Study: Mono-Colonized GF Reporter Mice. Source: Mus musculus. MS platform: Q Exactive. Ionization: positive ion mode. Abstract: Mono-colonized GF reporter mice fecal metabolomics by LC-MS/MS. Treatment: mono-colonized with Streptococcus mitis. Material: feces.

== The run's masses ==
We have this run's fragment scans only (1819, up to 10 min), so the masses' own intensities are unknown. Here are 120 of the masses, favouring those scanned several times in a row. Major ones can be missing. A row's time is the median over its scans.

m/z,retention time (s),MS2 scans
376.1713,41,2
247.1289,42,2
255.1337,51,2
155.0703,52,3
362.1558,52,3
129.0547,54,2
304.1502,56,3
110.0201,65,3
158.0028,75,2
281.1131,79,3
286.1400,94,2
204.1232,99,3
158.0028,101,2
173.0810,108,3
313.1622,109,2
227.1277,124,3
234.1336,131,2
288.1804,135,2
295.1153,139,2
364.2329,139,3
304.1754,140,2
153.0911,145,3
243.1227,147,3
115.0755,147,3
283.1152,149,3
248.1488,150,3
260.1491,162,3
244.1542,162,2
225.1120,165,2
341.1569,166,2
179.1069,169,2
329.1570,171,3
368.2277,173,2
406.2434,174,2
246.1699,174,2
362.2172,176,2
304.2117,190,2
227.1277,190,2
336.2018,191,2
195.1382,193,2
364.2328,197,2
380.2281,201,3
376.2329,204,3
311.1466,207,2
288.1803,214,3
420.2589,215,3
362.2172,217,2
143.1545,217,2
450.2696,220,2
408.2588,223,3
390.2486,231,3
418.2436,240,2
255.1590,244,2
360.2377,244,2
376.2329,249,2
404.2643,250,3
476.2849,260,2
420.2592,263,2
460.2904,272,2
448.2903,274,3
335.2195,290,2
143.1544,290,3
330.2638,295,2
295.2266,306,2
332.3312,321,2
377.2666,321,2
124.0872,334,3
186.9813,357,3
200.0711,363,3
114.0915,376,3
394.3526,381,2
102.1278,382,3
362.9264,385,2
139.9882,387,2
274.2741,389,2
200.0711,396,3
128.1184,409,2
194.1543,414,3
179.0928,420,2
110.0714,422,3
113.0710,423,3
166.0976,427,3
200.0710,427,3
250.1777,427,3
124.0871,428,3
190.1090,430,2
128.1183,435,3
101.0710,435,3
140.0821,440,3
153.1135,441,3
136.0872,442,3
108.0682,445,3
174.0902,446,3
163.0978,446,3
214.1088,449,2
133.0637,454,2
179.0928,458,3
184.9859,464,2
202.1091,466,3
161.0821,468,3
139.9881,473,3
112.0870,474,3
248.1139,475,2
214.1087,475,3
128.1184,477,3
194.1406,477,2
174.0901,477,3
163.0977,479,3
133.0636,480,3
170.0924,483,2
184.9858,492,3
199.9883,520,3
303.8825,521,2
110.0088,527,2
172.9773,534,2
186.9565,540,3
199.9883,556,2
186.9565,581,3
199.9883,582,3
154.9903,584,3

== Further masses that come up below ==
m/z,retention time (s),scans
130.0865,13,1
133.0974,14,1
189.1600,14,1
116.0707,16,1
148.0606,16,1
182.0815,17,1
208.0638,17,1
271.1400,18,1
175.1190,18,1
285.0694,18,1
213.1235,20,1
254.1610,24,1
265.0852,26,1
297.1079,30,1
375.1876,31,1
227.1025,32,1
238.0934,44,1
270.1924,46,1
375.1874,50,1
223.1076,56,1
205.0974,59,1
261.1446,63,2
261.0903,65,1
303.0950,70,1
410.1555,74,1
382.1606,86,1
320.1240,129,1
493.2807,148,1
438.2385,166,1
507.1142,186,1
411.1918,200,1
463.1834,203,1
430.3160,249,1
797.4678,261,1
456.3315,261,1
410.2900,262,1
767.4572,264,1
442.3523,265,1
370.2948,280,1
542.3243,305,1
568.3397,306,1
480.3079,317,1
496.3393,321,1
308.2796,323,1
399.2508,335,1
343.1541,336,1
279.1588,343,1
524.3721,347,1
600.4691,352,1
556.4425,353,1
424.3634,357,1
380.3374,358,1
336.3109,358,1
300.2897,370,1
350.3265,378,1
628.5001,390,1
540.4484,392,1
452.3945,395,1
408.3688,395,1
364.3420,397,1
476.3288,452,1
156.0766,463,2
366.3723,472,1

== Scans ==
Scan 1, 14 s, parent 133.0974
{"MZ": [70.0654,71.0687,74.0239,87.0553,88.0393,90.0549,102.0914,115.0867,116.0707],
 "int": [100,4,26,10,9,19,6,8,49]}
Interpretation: Likely Ornithine, NCCCC(N)C(=O)O (C5H12N2O2, [M+H]+). (p = 0.79).
Peak formulas, by exact mass:
- 70.0654 C4H8N+ (CH5NO2 lost)
- 74.0239 C2H4NO2+ (C3H9N lost)
- 87.0553 C3H7N2O+ (C2H6O lost)
- 88.0393 C3H6NO2+ (C2H7N lost)
- 90.0549 C3H8NO2+ (C2H5N lost)
- 115.0867 C5H11N2O+ (H2O lost)
- 116.0707 C5H10NO2+ (NH3 lost)
Ranked candidates for C5H12N2O2 [M+H]+:
- 79% Ornithine, NCCCC(N)C(=O)O
- 21% none of these

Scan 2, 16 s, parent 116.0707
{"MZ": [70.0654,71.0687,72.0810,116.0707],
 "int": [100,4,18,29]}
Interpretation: Appears at about the same time as scan 1, and together they fit one molecule, C5H12N2O2, as [M+H]+ there and [M+H-NH3]+ here. Going by this scan only: Tentatively Proline, O=C(O)C1CCCN1 or a related isomer (C5H9NO2, [M+H]+). (p = 0.52).
Peak formulas, by exact mass:
- 70.0654 C4H8N+ (CH2O2 lost)
- 72.0810 C4H10N+ (CO2 lost)
- 116.0707 C5H10NO2+ (precursor)
Ranked candidates for C5H9NO2 [M+H]+:
- 44% Proline, O=C(O)C1CCCN1
- 56% none of these

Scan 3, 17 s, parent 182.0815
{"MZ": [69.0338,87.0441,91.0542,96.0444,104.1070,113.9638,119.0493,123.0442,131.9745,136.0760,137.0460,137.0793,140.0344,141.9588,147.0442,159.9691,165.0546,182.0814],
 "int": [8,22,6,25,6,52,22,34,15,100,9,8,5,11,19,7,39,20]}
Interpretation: Likely Tyrosine, NC(Cc1ccc(O)cc1)C(=O)O (C9H11NO3, [M+H]+). (p = 0.75).
Peak formulas, by exact mass:
- 69.0338 C4H5O+
- 87.0441 C4H7O2+ (C5H5NO lost)
- 91.0542 C7H7+ benzyl/tropylium
- 96.0444 C5H6NO+ (C4H6O2 lost)
- 119.0493 C8H7O+ (CH5NO2 lost)
- 123.0442 C7H7O2+ (C2H5NO lost)
- 136.0760 C8H10NO+ tyrosine immonium
- 140.0344 C6H6NO3+ (C3H6 lost)
- 147.0442 C9H7O2+ (H2O + NH3 lost)
- 165.0546 C9H9O3+ (NH3 lost)
- 182.0814 C9H12NO3+ (precursor)
Ranked candidates for C9H11NO3 [M+H]+:
- 75% Tyrosine, NC(Cc1ccc(O)cc1)C(=O)O
- 25% none of these

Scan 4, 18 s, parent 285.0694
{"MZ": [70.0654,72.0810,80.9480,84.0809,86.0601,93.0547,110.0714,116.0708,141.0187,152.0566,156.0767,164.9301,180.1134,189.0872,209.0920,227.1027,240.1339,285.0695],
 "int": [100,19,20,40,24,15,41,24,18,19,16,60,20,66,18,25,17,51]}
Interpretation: Tentatively Asp-Glu, NC(CC(=O)O)C(=O)NC(CCC(=O)O)C(=O)O or a related isomer (C9H14N2O7, [M+Na]+). (p = 0.55).
Peak formulas, by exact mass:
- 70.0654 C4H8N+
- 72.0810 C4H10N+
- 84.0809 C5H10N+
- 86.0601 C4H8NO+
- 93.0547 C3H9O3+
- 116.0708 C5H10NO2+
- 141.0187 C6H5O4+
- 189.0872 C7H13N2O4+ (C2HNaO3 lost)
- 285.0695 C9H14N2NaO7+ (precursor)

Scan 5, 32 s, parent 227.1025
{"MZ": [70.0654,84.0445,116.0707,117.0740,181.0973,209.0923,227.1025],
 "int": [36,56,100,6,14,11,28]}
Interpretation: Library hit: PyroGlu-Pro; C10H14N2O4; [M+H]+; O=C(C1CCC(=O)N1)N1CCCC1C(=O)O.
Peak formulas, by exact mass:
- 70.0654 C4H8N+ pyrrolinium (proline/pyrrolidine immonium)
- 84.0445 C4H6NO+
- 116.0707 C5H10NO2+
- 181.0973 C9H13N2O2+ (CH2O2 lost)
- 209.0923 C10H13N2O3+ (H2O lost)
- 227.1025 C10H15N2O4+ (precursor)

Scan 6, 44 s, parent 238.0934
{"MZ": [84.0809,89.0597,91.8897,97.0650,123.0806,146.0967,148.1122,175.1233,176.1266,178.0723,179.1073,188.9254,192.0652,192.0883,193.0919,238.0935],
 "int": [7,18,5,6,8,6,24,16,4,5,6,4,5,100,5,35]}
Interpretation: Tentatively Sepiapterin, CC(O)C(=O)C1=Nc2c([nH]c(N)nc2=O)NC1 (C9H11N5O3, [M+H]+). (p = 0.51).
Peak formulas, by exact mass:
- 84.0809 C5H10N+
- 89.0597 C4H9O2+
- 97.0650 C6H9O+
- 178.0723 C7H8N5O+ (C2H4O2 lost)
- 192.0883 C8H10N5O+ (CH2O2 lost)
- 238.0935 C9H12N5O3+ (precursor)
Ranked candidates for C9H11N5O3 [M+H]+:
- 51% Sepiapterin, CC(O)C(=O)C1=Nc2c([nH]c(N)nc2=O)NC1
- 49% none of these

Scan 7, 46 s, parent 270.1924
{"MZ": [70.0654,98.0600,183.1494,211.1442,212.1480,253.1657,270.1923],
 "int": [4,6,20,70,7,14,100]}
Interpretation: Tentatively cyclo(L-Leu-Arg), CC(C)CC1NC(=O)C(CCCNC(=N)N)NC1=O or a related isomer (C12H23N5O2, [M+H]+). (p = 0.51). Class: Carboxylic acids and derivatives.
Peak formulas, by exact mass:
- 70.0654 C4H8N+
- 98.0600 C5H8NO+
- 183.1494 C10H19N2O+ (C2H5N3O lost)
- 211.1442 C11H19N2O2+ (CH5N3 lost)
- 253.1657 C12H21N4O2+ (NH3 lost)
- 270.1923 C12H24N5O2+ (precursor)
Ranked candidates for C12H23N5O2 [M+H]+:
- 36% cyclo(L-Leu-Arg), CC(C)CC1NC(=O)C(CCCNC(=N)N)NC1=O
- 8% CCC(C)C1NC(=O)C(CCCNC(=N)N)NC1=O (in silico)
- 56% none of these

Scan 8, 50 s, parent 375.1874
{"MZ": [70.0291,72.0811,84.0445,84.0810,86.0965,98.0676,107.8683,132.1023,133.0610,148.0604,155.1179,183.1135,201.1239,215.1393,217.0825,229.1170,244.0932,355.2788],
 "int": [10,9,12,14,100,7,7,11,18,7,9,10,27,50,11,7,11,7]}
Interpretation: Tentatively Leu-Glu-Asn, CC(C)CC(N)C(=O)NC(CCC(=O)O)C(=O)NC(CC(N)=O)C(=O)O or a related isomer (C15H26N4O7, [M+H]+). (p = 0.50).
Peak formulas, by exact mass:
- 70.0291 C3H4NO+
- 72.0811 C4H10N+
- 84.0445 C4H6NO+
- 84.0810 C5H10N+
- 86.0965 C5H12N+
- 132.1023 C6H14NO2+
- 133.0610 C4H9N2O3+
- 148.0604 C5H10NO4+
- 155.1179 C8H15N2O+
- 183.1135 C9H15N2O2+
- 201.1239 C9H17N2O3+
- 215.1393 C10H19N2O3+
- 217.0825 C8H13N2O5+
- 244.0932 C9H14N3O5+
Ranked candidates for C15H26N4O7 [M+H]+:
- 5% Leu-Glu-Asn, CC(C)CC(N)C(=O)NC(CCC(=O)O)C(=O)NC(CC(N)=O)C(=O)O
- 3% Leu-Asp-Gln, CC(C)CC(N)C(=O)NC(CC(=O)O)C(=O)NC(CCC(N)=O)C(=O)O
- 3% Ile-Glu-Asn, CCC(C)C(N)C(=O)NC(CCC(=O)O)C(=O)NC(CC(N)=O)C(=O)O
- 89% none of these

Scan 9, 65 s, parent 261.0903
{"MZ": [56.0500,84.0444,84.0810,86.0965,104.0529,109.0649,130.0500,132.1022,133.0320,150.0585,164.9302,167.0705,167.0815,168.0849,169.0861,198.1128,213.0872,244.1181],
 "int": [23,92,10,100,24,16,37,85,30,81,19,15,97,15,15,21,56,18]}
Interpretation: [M+H]+ of C10H16N2O4S. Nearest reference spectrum PyroGlu-Met, CSCCC(NC(=O)C1CCC(=O)N1)C(=O)O; the fit is partial, so an isomer is as likely. (Carboxylic acids and derivatives).
Peak formulas, by exact mass:
- 84.0444 C4H6NO+
- 84.0810 C5H10N+
- 86.0965 C5H12N+
- 104.0529 C4H10NS+
- 130.0500 C5H8NO3+
- 132.1022 C6H14NO2+
- 133.0320 C5H9O2S+
- 150.0585 C5H12NO2S+
- 167.0815 C8H11N2O2+ (C2H6O2S lost)
- 198.1128 C10H16NO3+ (HNOS lost)
- 213.0872 C9H13N2O4+ (CH4S lost)

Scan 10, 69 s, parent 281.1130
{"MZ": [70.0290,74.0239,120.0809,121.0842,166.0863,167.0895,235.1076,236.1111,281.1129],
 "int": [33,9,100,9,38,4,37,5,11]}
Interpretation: Tentatively beta-aspartyl-phenylalanine, NC(CC(=O)NC(Cc1ccccc1)C(=O)O)C(=O)O (C13H16N2O5, [M+H]+). (p = 0.62).
Peak formulas, by exact mass:
- 70.0290 C3H4NO+
- 74.0239 C2H4NO2+
- 120.0809 C8H10N+
- 166.0863 C9H12NO2+
- 235.1076 C12H15N2O3+ (CH2O2 lost)
- 281.1129 C13H17N2O5+ (precursor)
Ranked candidates for C13H16N2O5 [M+H]+:
- 62% beta-aspartyl-phenylalanine, NC(CC(=O)NC(Cc1ccccc1)C(=O)O)C(=O)O
- 5% Asp-Phe, NC(CC(=O)O)C(=O)NC(Cc1ccccc1)C(=O)O
- 33% none of these

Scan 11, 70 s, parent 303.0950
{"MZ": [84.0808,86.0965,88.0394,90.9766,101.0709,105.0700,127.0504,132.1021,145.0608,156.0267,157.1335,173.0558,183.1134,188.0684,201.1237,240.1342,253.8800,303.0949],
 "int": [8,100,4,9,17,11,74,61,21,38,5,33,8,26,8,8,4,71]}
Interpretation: Tentatively Asp-Phe, NC(CC(=O)O)C(=O)NC(Cc1ccccc1)C(=O)O or a related isomer (C13H16N2O5, [M+Na]+). (p = 0.65). Class: Carboxylic acids and derivatives.
Peak formulas, by exact mass:
- 84.0808 C5H10N+
- 86.0965 C5H12N+
- 88.0394 C3H6NO2+
- 101.0709 C4H9N2O+
- 105.0700 C8H9+
- 127.0504 C5H7N2O2+
- 145.0608 C5H9N2O3+
- 156.0267 C4H7NNaO4+
- 173.0558 C6H9N2O4+
- 183.1134 C9H15N2O2+
- 188.0684 C9H11NNaO2+
- 303.0949 C13H16N2NaO5+ (precursor)

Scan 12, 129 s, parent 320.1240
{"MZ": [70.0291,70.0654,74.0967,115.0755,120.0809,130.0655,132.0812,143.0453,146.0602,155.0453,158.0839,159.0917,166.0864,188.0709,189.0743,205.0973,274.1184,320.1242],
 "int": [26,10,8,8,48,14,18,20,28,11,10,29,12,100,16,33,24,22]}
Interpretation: Tentatively aspartyltryptophan, NC(CC(=O)O)C(=O)NC(Cc1c[nH]c2ccccc12)C(=O)O or a related isomer (C15H17N3O5, [M+H]+). (p = 0.51). Class: Carboxylic acids and derivatives.
Peak formulas, by exact mass:
- 70.0291 C3H4NO+
- 70.0654 C4H8N+
- 74.0967 C4H12N+
- 115.0755 C6H11O2+
- 120.0809 C8H10N+
- 130.0655 C9H8N+
- 132.0812 C9H10N+
- 143.0453 C5H7N2O3+
- 146.0602 C9H8NO+
- 155.0453 C6H7N2O3+
- 159.0917 C10H11N2+
- 166.0864 C9H12NO2+
- 188.0709 C11H10NO2+
- 205.0973 C11H13N2O2+
- 274.1184 C14H16N3O3+ (CH2O2 lost)
- 320.1242 C15H18N3O5+ (precursor)
Ranked candidates for C15H17N3O5 [M+H]+:
- 34% aspartyltryptophan, NC(CC(=O)O)C(=O)NC(Cc1c[nH]c2ccccc12)C(=O)O
- 3% NC(CC(=O)NC(Cc1c[nH]c2ccccc12)C(=O)O)C(=O)O
- 63% none of these

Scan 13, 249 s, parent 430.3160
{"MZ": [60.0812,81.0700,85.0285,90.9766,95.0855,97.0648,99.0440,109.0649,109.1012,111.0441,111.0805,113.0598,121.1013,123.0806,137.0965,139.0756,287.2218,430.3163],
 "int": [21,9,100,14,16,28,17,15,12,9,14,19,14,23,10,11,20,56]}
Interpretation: Fragments are those of a acylcarnitine. Mass fits CAR 16:1;O2, C23H43NO6, as [M+H]+.
Peak formulas, by exact mass:
- 60.0812 C3H10N+
- 81.0700 C6H9+
- 85.0285 C4H5O2+
- 95.0855 C7H11+
- 97.0648 C6H9O+
- 99.0440 C5H7O2+
- 109.0649 C7H9O+
- 109.1012 C8H13+
- 111.0441 C6H7O2+
- 111.0805 C7H11O+
- 113.0598 C6H9O2+
- 137.0965 C9H13O+
- 139.0756 C8H11O2+
- 287.2218 C16H31O4+
- 430.3163 C23H44NO6+ (precursor)

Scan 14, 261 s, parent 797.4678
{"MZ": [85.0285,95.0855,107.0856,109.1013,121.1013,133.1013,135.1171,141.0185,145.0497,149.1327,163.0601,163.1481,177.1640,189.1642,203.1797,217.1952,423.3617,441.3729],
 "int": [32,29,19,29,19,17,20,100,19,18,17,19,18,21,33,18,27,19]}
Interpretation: Tentatively Soyasaponin III, CC1(C)CC(O)C2(C)CCC3(C)C(=CCC4C5(C)CCC(OC6OC(C(=O)O)C(O)C(O)C6OC6OC(CO)C(O)C(O)C6O)C(C)(CO)C5CCC43C)C2C1 or a related isomer (C42H68O14, [M+H]+). (p = 0.52).
Peak formulas, by exact mass:
- 85.0285 C4H5O2+
- 95.0855 C7H11+
- 107.0856 C8H11+
- 109.1013 C8H13+
- 133.1013 C10H13+
- 135.1171 C10H15+
- 141.0185 C6H5O4+
- 145.0497 C6H9O4+
- 149.1327 C11H17+
- 163.0601 C6H11O5+
- 163.1481 C12H19+
- 177.1640 C13H21+
- 189.1642 C14H21+
- 203.1797 C15H23+
- 217.1952 C16H25+
- 423.3617 C30H47O+
- 441.3729 C30H49O2+
Ranked candidates for C42H68O14 [M+H]+:
- 29% Soyasaponin III, CC1(C)CC(O)C2(C)CCC3(C)C(=CCC4C5(C)CCC(OC6OC(C(=O)O)C(O)C(O)C6OC6OC(CO)C(O)C(O)C6O)C(C)(CO)C5CCC43C)C2C1
- 71% none of these

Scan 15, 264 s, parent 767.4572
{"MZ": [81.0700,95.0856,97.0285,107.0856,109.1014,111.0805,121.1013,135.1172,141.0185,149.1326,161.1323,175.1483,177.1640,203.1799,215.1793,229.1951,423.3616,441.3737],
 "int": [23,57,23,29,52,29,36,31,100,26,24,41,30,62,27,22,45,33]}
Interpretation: [M+H]+ of C41H66O13; probably Soyasaponin IV, CC1(C)CC(O)C2(C)CCC3(C)C(=CCC4C5(C)CCC(OC6OC(C(=O)O)C(O)C(O)C6OC6OCC(O)C(O)C6O)C(C)(CO)C5CCC43C)C2C1 or a near isomer. (p = 0.88). Class: Prenol lipids.
Peak formulas, by exact mass:
- 81.0700 C6H9+
- 95.0856 C7H11+
- 97.0285 C5H5O2+
- 107.0856 C8H11+
- 109.1014 C8H13+
- 111.0805 C7H11O+
- 135.1172 C10H15+
- 141.0185 C6H5O4+
- 149.1326 C11H17+
- 161.1323 C12H17+
- 175.1483 C13H19+
- 177.1640 C13H21+
- 203.1799 C15H23+
- 215.1793 C16H23+
- 229.1951 C17H25+
- 423.3616 C30H47O+
- 441.3737 C30H49O2+
Ranked candidates for C41H66O13 [M+H]+:
- 17% Soyasaponin IV, CC1(C)CC(O)C2(C)CCC3(C)C(=CCC4C5(C)CCC(OC6OC(C(=O)O)C(O)C(O)C6OC6OCC(O)C(O)C6O)C(C)(CO)C5CCC43C)C2C1
- 83% none of these

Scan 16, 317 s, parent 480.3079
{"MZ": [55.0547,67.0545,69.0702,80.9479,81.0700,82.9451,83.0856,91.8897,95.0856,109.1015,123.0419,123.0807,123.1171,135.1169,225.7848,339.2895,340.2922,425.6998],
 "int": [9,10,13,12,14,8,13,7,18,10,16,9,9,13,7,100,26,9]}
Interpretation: LPE 18:1, C23H46NO7P, [M+H]+; lysophosphatidylethanolamine by its class-specific fragments.
Peak formulas, by exact mass:
- 55.0547 C4H7+
- 67.0545 C5H7+
- 69.0702 C5H9+
- 81.0700 C6H9+
- 83.0856 C6H11+
- 95.0856 C7H11+
- 109.1015 C8H13+
- 123.1171 C9H15+
- 135.1169 C10H15+
- 339.2895 C21H39O3+

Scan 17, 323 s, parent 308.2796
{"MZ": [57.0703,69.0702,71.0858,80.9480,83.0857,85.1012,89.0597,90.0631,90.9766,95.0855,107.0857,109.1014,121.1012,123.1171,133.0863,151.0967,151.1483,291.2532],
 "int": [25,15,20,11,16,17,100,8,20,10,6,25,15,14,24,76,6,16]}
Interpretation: Tentatively 2-[2-(2-decoxyethoxy)ethoxy]ethanol, CCCCCCCCCCOCCOCCOCCO or a related isomer (C16H34O4, [M+NH4]+). (p = 0.50). Class: Organooxygen compounds.
Peak formulas, by exact mass:
- 57.0703 C4H9+
- 69.0702 C5H9+
- 71.0858 C5H11+
- 83.0857 C6H11+
- 85.1012 C6H13+
- 95.0855 C7H11+
- 107.0857 C8H11+
- 109.1014 C8H13+
- 123.1171 C9H15+
- 151.0967 C6H15O4+
- 151.1483 C11H19+
- 291.2532 C16H35O4+ (NH3 lost)
Ranked candidates for C16H34O4 [M+NH4]+:
- 37% 2-[2-(2-decoxyethoxy)ethoxy]ethanol, CCCCCCCCCCOCCOCCOCCO
- 4% 2-[2-[2-(7-methylnonoxy)ethoxy]ethoxy]ethanol, CCC(C)CCCCCCOCCOCCOCCO
- 59% none of these

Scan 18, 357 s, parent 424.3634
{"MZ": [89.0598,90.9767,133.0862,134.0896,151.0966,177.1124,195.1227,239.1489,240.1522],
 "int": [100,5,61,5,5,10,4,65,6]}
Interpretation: [M+NH4]+ of C22H46O6; probably Laureth-5, CCCCCCCCCCCCOCCOCCOCCOCCOCCO or a near isomer. (p = 0.78). Class: Organooxygen compounds.
Peak formulas, by exact mass:
- 151.0966 C6H15O4+
- 195.1227 C8H19O5+
- 239.1489 C10H23O6+
Ranked candidates for C22H46O6 [M+NH4]+:
- 49% Laureth-5, CCCCCCCCCCCCOCCOCCOCCOCCOCCO
- 17% CCCCCCCCCCC(C)OCCOCCOCCOCCOCCO
- 9% CCCCCCCCCC(CC)OCCOCCOCCOCCOCCO
- 4% CCCCCCCC(CCCC)OCCOCCOCCOCCOCCO
- 21% none of these

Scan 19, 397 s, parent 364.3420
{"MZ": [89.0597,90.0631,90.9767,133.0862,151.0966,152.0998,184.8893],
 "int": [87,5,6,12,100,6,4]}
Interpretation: Tentatively 2-[2-(2-tetradecoxyethoxy)ethoxy]ethanol, CCCCCCCCCCCCCCOCCOCCOCCO or a related isomer (C20H42O4, [M+NH4]+). (p = 0.52). Class: Organooxygen compounds.
Peak formulas, by exact mass:
- 151.0966 C6H15O4+

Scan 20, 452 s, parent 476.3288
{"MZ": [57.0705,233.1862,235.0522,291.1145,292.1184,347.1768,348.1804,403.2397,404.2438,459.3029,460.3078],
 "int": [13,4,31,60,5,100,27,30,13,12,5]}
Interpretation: Tentatively bis(2,4-ditert-butylphenyl) hydrogen phosphite, CC(C)(C)c1ccc(OP(O)Oc2ccc(C(C)(C)C)cc2C(C)(C)C)c(C(C)(C)C)c1 (C28H43O3P, [M+NH4]+). (p = 0.58). Class: Benzene and substituted derivatives.
Peak formulas, by exact mass:
- 57.0705 C4H9+
- 235.0522 C12H12O3P+
- 291.1145 C16H20O3P+
- 347.1768 C20H28O3P+
- 403.2397 C24H36O3P+ (C4H11N lost)
- 459.3029 C28H44O3P+ (NH3 lost)
Ranked candidates for C28H43O3P [M+NH4]+:
- 58% bis(2,4-ditert-butylphenyl) hydrogen phosphite, CC(C)(C)c1ccc(OP(O)Oc2ccc(C(C)(C)C)cc2C(C)(C)C)c(C(C)(C)C)c1
- 42% none of these

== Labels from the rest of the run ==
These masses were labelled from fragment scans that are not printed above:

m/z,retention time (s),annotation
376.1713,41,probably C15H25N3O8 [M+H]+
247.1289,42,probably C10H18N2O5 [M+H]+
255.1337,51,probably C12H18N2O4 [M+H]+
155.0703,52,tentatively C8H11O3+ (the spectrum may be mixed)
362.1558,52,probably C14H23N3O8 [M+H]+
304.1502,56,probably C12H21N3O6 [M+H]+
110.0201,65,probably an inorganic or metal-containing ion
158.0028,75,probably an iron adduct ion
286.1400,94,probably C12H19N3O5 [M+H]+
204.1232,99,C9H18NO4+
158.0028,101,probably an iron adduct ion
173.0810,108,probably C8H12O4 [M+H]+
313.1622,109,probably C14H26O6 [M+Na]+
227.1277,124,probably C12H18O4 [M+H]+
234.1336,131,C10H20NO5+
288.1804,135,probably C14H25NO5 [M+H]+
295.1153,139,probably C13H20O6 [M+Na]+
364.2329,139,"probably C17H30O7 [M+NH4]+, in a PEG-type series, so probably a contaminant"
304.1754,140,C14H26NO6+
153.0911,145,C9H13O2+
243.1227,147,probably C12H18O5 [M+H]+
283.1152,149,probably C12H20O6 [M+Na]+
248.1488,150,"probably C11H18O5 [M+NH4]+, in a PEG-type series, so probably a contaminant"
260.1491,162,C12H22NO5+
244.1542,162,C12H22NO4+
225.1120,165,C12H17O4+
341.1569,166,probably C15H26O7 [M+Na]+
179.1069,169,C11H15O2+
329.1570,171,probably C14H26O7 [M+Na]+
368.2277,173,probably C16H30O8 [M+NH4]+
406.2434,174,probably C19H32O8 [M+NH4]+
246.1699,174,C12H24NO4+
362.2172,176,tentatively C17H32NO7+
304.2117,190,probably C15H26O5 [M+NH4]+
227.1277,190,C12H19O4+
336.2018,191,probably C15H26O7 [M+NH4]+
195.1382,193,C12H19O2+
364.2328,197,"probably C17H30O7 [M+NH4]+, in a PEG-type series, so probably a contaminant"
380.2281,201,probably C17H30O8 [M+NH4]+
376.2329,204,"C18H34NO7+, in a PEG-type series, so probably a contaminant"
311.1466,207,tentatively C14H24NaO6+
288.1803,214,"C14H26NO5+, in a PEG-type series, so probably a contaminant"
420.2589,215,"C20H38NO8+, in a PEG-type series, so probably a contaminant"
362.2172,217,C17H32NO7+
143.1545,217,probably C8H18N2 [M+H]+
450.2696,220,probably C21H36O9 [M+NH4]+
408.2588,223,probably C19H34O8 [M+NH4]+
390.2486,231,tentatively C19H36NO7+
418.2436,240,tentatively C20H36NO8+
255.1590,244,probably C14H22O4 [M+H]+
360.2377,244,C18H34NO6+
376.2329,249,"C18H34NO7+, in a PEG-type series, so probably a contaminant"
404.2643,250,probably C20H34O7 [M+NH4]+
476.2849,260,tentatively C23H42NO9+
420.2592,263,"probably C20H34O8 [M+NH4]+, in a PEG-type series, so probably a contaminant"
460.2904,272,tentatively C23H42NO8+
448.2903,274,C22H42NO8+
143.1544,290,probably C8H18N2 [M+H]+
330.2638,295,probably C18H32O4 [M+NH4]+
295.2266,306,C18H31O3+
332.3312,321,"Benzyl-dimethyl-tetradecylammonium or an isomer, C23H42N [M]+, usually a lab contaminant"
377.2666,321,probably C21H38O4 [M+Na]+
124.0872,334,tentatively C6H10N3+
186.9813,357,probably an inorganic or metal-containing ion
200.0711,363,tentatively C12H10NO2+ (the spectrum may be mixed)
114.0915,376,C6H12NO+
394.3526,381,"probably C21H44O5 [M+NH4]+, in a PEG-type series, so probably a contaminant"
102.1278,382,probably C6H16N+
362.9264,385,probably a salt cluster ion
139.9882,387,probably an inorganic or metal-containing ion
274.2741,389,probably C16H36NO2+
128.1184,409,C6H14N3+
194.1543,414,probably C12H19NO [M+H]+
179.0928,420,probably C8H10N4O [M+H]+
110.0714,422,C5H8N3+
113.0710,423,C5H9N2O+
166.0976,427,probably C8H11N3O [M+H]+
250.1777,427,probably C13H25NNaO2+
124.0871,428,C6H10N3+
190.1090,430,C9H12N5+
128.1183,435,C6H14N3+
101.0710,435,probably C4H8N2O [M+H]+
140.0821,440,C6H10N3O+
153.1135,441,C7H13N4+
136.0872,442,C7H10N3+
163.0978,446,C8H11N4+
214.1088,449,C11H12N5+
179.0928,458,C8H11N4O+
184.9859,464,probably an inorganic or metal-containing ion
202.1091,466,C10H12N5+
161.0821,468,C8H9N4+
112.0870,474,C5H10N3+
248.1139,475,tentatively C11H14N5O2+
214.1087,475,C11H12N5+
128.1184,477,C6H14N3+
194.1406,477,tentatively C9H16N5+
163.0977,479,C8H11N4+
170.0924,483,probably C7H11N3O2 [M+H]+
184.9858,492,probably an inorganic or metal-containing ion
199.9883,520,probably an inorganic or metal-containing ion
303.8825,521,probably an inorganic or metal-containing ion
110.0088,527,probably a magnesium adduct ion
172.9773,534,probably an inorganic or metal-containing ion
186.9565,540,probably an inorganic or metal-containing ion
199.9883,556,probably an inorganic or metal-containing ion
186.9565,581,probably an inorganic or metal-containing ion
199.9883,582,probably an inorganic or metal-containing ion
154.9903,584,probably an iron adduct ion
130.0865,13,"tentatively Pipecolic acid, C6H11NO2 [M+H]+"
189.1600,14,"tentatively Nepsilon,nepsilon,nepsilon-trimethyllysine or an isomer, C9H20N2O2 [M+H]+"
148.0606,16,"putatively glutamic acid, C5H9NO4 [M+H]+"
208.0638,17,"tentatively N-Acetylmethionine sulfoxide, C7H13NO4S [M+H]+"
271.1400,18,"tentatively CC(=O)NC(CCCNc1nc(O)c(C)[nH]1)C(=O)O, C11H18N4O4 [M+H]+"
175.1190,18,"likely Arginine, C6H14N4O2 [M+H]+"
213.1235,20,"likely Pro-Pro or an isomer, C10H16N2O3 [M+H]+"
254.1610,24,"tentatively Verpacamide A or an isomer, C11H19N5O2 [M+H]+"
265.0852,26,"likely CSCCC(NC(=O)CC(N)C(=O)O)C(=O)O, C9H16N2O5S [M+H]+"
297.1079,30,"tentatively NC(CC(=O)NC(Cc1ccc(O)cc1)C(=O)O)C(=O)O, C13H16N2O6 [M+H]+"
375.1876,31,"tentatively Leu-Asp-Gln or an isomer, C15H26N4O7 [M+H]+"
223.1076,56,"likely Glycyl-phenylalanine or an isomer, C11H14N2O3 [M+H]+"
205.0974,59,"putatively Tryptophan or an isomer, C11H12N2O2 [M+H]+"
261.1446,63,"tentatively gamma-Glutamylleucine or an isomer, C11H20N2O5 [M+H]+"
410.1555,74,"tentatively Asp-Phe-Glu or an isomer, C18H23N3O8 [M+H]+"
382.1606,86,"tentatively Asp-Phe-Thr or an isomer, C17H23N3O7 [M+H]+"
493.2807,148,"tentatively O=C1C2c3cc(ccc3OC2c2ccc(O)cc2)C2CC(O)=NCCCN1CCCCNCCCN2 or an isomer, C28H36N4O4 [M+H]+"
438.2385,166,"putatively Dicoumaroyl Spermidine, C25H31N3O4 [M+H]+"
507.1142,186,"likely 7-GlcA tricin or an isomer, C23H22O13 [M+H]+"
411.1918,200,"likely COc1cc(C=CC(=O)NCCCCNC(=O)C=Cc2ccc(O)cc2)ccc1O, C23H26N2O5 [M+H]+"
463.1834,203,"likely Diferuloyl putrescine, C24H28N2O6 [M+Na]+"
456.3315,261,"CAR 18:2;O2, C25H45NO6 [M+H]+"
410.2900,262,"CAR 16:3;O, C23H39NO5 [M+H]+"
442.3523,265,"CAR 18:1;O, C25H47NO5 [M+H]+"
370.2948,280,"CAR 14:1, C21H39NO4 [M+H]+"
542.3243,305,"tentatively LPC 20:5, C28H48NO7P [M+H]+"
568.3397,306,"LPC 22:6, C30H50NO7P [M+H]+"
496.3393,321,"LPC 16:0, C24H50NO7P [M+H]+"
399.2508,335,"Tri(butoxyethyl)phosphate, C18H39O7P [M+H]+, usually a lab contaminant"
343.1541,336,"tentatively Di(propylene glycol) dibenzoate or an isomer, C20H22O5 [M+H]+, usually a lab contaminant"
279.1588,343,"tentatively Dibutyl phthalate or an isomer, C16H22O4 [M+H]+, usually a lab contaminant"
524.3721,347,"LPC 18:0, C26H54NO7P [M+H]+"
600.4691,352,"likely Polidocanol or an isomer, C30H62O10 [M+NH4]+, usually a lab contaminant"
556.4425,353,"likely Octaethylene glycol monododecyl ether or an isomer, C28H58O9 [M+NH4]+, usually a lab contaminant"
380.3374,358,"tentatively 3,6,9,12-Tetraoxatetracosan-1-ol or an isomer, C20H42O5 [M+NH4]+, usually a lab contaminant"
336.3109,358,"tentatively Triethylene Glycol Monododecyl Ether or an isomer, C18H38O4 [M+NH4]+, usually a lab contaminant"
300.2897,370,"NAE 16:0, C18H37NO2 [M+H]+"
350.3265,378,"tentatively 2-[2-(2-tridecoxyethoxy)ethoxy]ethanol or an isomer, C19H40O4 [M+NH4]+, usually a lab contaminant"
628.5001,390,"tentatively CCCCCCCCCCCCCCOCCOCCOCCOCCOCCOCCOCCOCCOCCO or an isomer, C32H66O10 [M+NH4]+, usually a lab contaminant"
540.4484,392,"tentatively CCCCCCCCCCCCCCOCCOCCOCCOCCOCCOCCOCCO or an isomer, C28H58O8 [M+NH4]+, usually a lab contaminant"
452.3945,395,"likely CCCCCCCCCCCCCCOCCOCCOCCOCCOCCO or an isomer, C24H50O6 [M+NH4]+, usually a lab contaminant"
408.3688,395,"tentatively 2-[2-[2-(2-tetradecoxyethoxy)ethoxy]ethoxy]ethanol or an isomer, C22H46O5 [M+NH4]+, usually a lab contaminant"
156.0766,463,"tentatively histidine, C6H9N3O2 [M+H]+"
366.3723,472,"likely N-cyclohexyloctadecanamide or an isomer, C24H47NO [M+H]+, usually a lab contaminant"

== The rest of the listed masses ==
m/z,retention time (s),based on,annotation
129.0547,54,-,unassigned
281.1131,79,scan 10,"tentatively beta-aspartyl-phenylalanine, C13H16N2O5 [M+H]+"
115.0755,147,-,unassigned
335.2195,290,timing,probably [M+Na]+ of the molecule that gives 330.2638 (C18H32O4)
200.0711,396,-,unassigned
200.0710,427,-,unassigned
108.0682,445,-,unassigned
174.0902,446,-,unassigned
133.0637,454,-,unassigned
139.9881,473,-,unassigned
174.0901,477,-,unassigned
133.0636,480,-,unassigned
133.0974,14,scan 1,"likely Ornithine, C5H12N2O2 [M+H]+"
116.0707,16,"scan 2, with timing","tentatively Proline or an isomer, C5H9NO2 [M+H]+, though it may just be [M+H-NH3]+ of the molecule that gives 133.0974 (likely Ornithine)"
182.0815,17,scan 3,"likely Tyrosine, C9H11NO3 [M+H]+"
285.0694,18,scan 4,"tentatively Asp-Glu or an isomer, C9H14N2O7 [M+Na]+"
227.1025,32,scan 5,"putatively PyroGlu-Pro, C10H14N2O4 [M+H]+"
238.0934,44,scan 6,"tentatively Sepiapterin, C9H11N5O3 [M+H]+"
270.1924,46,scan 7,"tentatively cyclo(L-Leu-Arg) or an isomer, C12H23N5O2 [M+H]+"
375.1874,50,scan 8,"tentatively Leu-Glu-Asn or an isomer, C15H26N4O7 [M+H]+"
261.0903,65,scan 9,"tentatively PyroGlu-Met or an isomer, C10H16N2O4S [M+H]+"
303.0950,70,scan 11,"tentatively Asp-Phe or an isomer, C13H16N2O5 [M+Na]+"
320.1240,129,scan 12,"tentatively aspartyltryptophan or an isomer, C15H17N3O5 [M+H]+"
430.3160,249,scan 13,"CAR 16:1;O2, C23H43NO6 [M+H]+"
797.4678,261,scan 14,"tentatively Soyasaponin III or an isomer, C42H68O14 [M+H]+"
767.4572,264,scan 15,"likely Soyasaponin IV or an isomer, C41H66O13 [M+H]+"
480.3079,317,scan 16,"LPE 18:1, C23H46NO7P [M+H]+"
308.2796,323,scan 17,"tentatively 2-[2-(2-decoxyethoxy)ethoxy]ethanol or an isomer, C16H34O4 [M+NH4]+, usually a lab contaminant"
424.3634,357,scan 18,"likely Laureth-5 or an isomer, C22H46O6 [M+NH4]+, usually a lab contaminant"
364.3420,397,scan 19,"tentatively 2-[2-(2-tetradecoxyethoxy)ethoxy]ethanol or an isomer, C20H42O4 [M+NH4]+, usually a lab contaminant"
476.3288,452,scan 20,"tentatively bis(2,4-ditert-butylphenyl) hydrogen phosphite, C28H43O3P [M+NH4]+, usually a lab contaminant"

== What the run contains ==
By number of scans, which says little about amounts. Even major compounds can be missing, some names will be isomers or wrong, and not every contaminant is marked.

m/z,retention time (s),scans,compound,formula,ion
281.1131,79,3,tentatively beta-aspartyl-phenylalanine,C13H16N2O5,[M+H]+
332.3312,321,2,"Benzyl-dimethyl-tetradecylammonium or an isomer, usually a lab contaminant",C23H42N,[M]+
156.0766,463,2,tentatively histidine,C6H9N3O2,[M+H]+
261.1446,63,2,tentatively gamma-Glutamylleucine or an isomer,C11H20N2O5,[M+H]+
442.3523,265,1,CAR 18:1;O,C25H47NO5,[M+H]+
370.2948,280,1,CAR 14:1,C21H39NO4,[M+H]+
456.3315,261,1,CAR 18:2;O2,C25H45NO6,[M+H]+
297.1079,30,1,tentatively NC(CC(=O)NC(Cc1ccc(O)cc1)C(=O)O)C(=O)O,C13H16N2O6,[M+H]+
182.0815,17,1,likely Tyrosine,C9H11NO3,[M+H]+
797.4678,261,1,tentatively Soyasaponin III or an isomer,C42H68O14,[M+H]+
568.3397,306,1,LPC 22:6,C30H50NO7P,[M+H]+
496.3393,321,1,LPC 16:0,C24H50NO7P,[M+H]+
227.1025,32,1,putatively PyroGlu-Pro,C10H14N2O4,[M+H]+
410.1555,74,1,tentatively Asp-Phe-Glu or an isomer,C18H23N3O8,[M+H]+
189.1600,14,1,"tentatively Nepsilon,nepsilon,nepsilon-trimethyllysine or an isomer",C9H20N2O2,[M+H]+
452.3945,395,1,"likely CCCCCCCCCCCCCCOCCOCCOCCOCCOCCO or an isomer, usually a lab contaminant",C24H50O6,[M+NH4]+
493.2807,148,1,tentatively O=C1C2c3cc(ccc3OC2c2ccc(O)cc2)C2CC(O)=NCCCN1CCCCNCCCN2 or an isomer,C28H36N4O4,[M+H]+
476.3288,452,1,"tentatively bis(2,4-ditert-butylphenyl) hydrogen phosphite, usually a lab contaminant",C28H43O3P,[M+NH4]+
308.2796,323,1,"tentatively 2-[2-(2-decoxyethoxy)ethoxy]ethanol or an isomer, usually a lab contaminant",C16H34O4,[M+NH4]+
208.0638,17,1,tentatively N-Acetylmethionine sulfoxide,C7H13NO4S,[M+H]+
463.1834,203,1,likely Diferuloyl putrescine,C24H28N2O6,[M+Na]+
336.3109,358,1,"tentatively Triethylene Glycol Monododecyl Ether or an isomer, usually a lab contaminant",C18H38O4,[M+NH4]+
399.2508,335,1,"Tri(butoxyethyl)phosphate, usually a lab contaminant",C18H39O7P,[M+H]+
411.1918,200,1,likely COc1cc(C=CC(=O)NCCCCNC(=O)C=Cc2ccc(O)cc2)ccc1O,C23H26N2O5,[M+H]+
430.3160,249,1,CAR 16:1;O2,C23H43NO6,[M+H]+
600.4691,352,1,"likely Polidocanol or an isomer, usually a lab contaminant",C30H62O10,[M+NH4]+
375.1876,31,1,tentatively Leu-Asp-Gln or an isomer,C15H26N4O7,[M+H]+
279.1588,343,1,"tentatively Dibutyl phthalate or an isomer, usually a lab contaminant",C16H22O4,[M+H]+
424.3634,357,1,"likely Laureth-5 or an isomer, usually a lab contaminant",C22H46O6,[M+NH4]+
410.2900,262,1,CAR 16:3;O,C23H39NO5,[M+H]+
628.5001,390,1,"tentatively CCCCCCCCCCCCCCOCCOCCOCCOCCOCCOCCOCCOCCOCCO or an isomer, usually a lab contaminant",C32H66O10,[M+NH4]+
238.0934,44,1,tentatively Sepiapterin,C9H11N5O3,[M+H]+
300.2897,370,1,NAE 16:0,C18H37NO2,[M+H]+
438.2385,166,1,putatively Dicoumaroyl Spermidine,C25H31N3O4,[M+H]+
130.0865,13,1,tentatively Pipecolic acid,C6H11NO2,[M+H]+
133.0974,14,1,likely Ornithine,C5H12N2O2,[M+H]+
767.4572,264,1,likely Soyasaponin IV or an isomer,C41H66O13,[M+H]+
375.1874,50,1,tentatively Leu-Glu-Asn or an isomer,C15H26N4O7,[M+H]+
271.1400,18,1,tentatively CC(=O)NC(CCCNc1nc(O)c(C)[nH]1)C(=O)O,C11H18N4O4,[M+H]+
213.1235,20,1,likely Pro-Pro or an isomer,C10H16N2O3,[M+H]+
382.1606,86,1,tentatively Asp-Phe-Thr or an isomer,C17H23N3O7,[M+H]+
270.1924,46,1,tentatively cyclo(L-Leu-Arg) or an isomer,C12H23N5O2,[M+H]+
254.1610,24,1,tentatively Verpacamide A or an isomer,C11H19N5O2,[M+H]+
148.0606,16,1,putatively glutamic acid,C5H9NO4,[M+H]+
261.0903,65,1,tentatively PyroGlu-Met or an isomer,C10H16N2O4S,[M+H]+
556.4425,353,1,"likely Octaethylene glycol monododecyl ether or an isomer, usually a lab contaminant",C28H58O9,[M+NH4]+
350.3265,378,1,"tentatively 2-[2-(2-tridecoxyethoxy)ethoxy]ethanol or an isomer, usually a lab contaminant",C19H40O4,[M+NH4]+
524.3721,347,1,LPC 18:0,C26H54NO7P,[M+H]+
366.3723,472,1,"likely N-cyclohexyloctadecanamide or an isomer, usually a lab contaminant",C24H47NO,[M+H]+
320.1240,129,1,tentatively aspartyltryptophan or an isomer,C15H17N3O5,[M+H]+
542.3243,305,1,tentatively LPC 20:5,C28H48NO7P,[M+H]+
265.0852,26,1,likely CSCCC(NC(=O)CC(N)C(=O)O)C(=O)O,C9H16N2O5S,[M+H]+
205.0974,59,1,putatively Tryptophan or an isomer,C11H12N2O2,[M+H]+
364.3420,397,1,"tentatively 2-[2-(2-tetradecoxyethoxy)ethoxy]ethanol or an isomer, usually a lab contaminant",C20H42O4,[M+NH4]+
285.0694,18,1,tentatively Asp-Glu or an isomer,C9H14N2O7,[M+Na]+
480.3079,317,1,LPE 18:1,C23H46NO7P,[M+H]+
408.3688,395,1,"tentatively 2-[2-[2-(2-tetradecoxyethoxy)ethoxy]ethoxy]ethanol or an isomer, usually a lab contaminant",C22H46O5,[M+NH4]+
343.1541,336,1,"tentatively Di(propylene glycol) dibenzoate or an isomer, usually a lab contaminant",C20H22O5,[M+H]+
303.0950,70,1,tentatively Asp-Phe or an isomer,C13H16N2O5,[M+Na]+
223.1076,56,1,likely Glycyl-phenylalanine or an isomer,C11H14N2O3,[M+H]+
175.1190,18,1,likely Arginine,C6H14N4O2,[M+H]+
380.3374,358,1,"tentatively 3,6,9,12-Tetraoxatetracosan-1-ol or an isomer, usually a lab contaminant",C20H42O5,[M+NH4]+
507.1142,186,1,likely 7-GlcA tricin or an isomer,C23H22O13,[M+H]+
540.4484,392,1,"tentatively CCCCCCCCCCCCCCOCCOCCOCCOCCOCCOCCOCCO or an isomer, usually a lab contaminant",C28H58O8,[M+NH4]+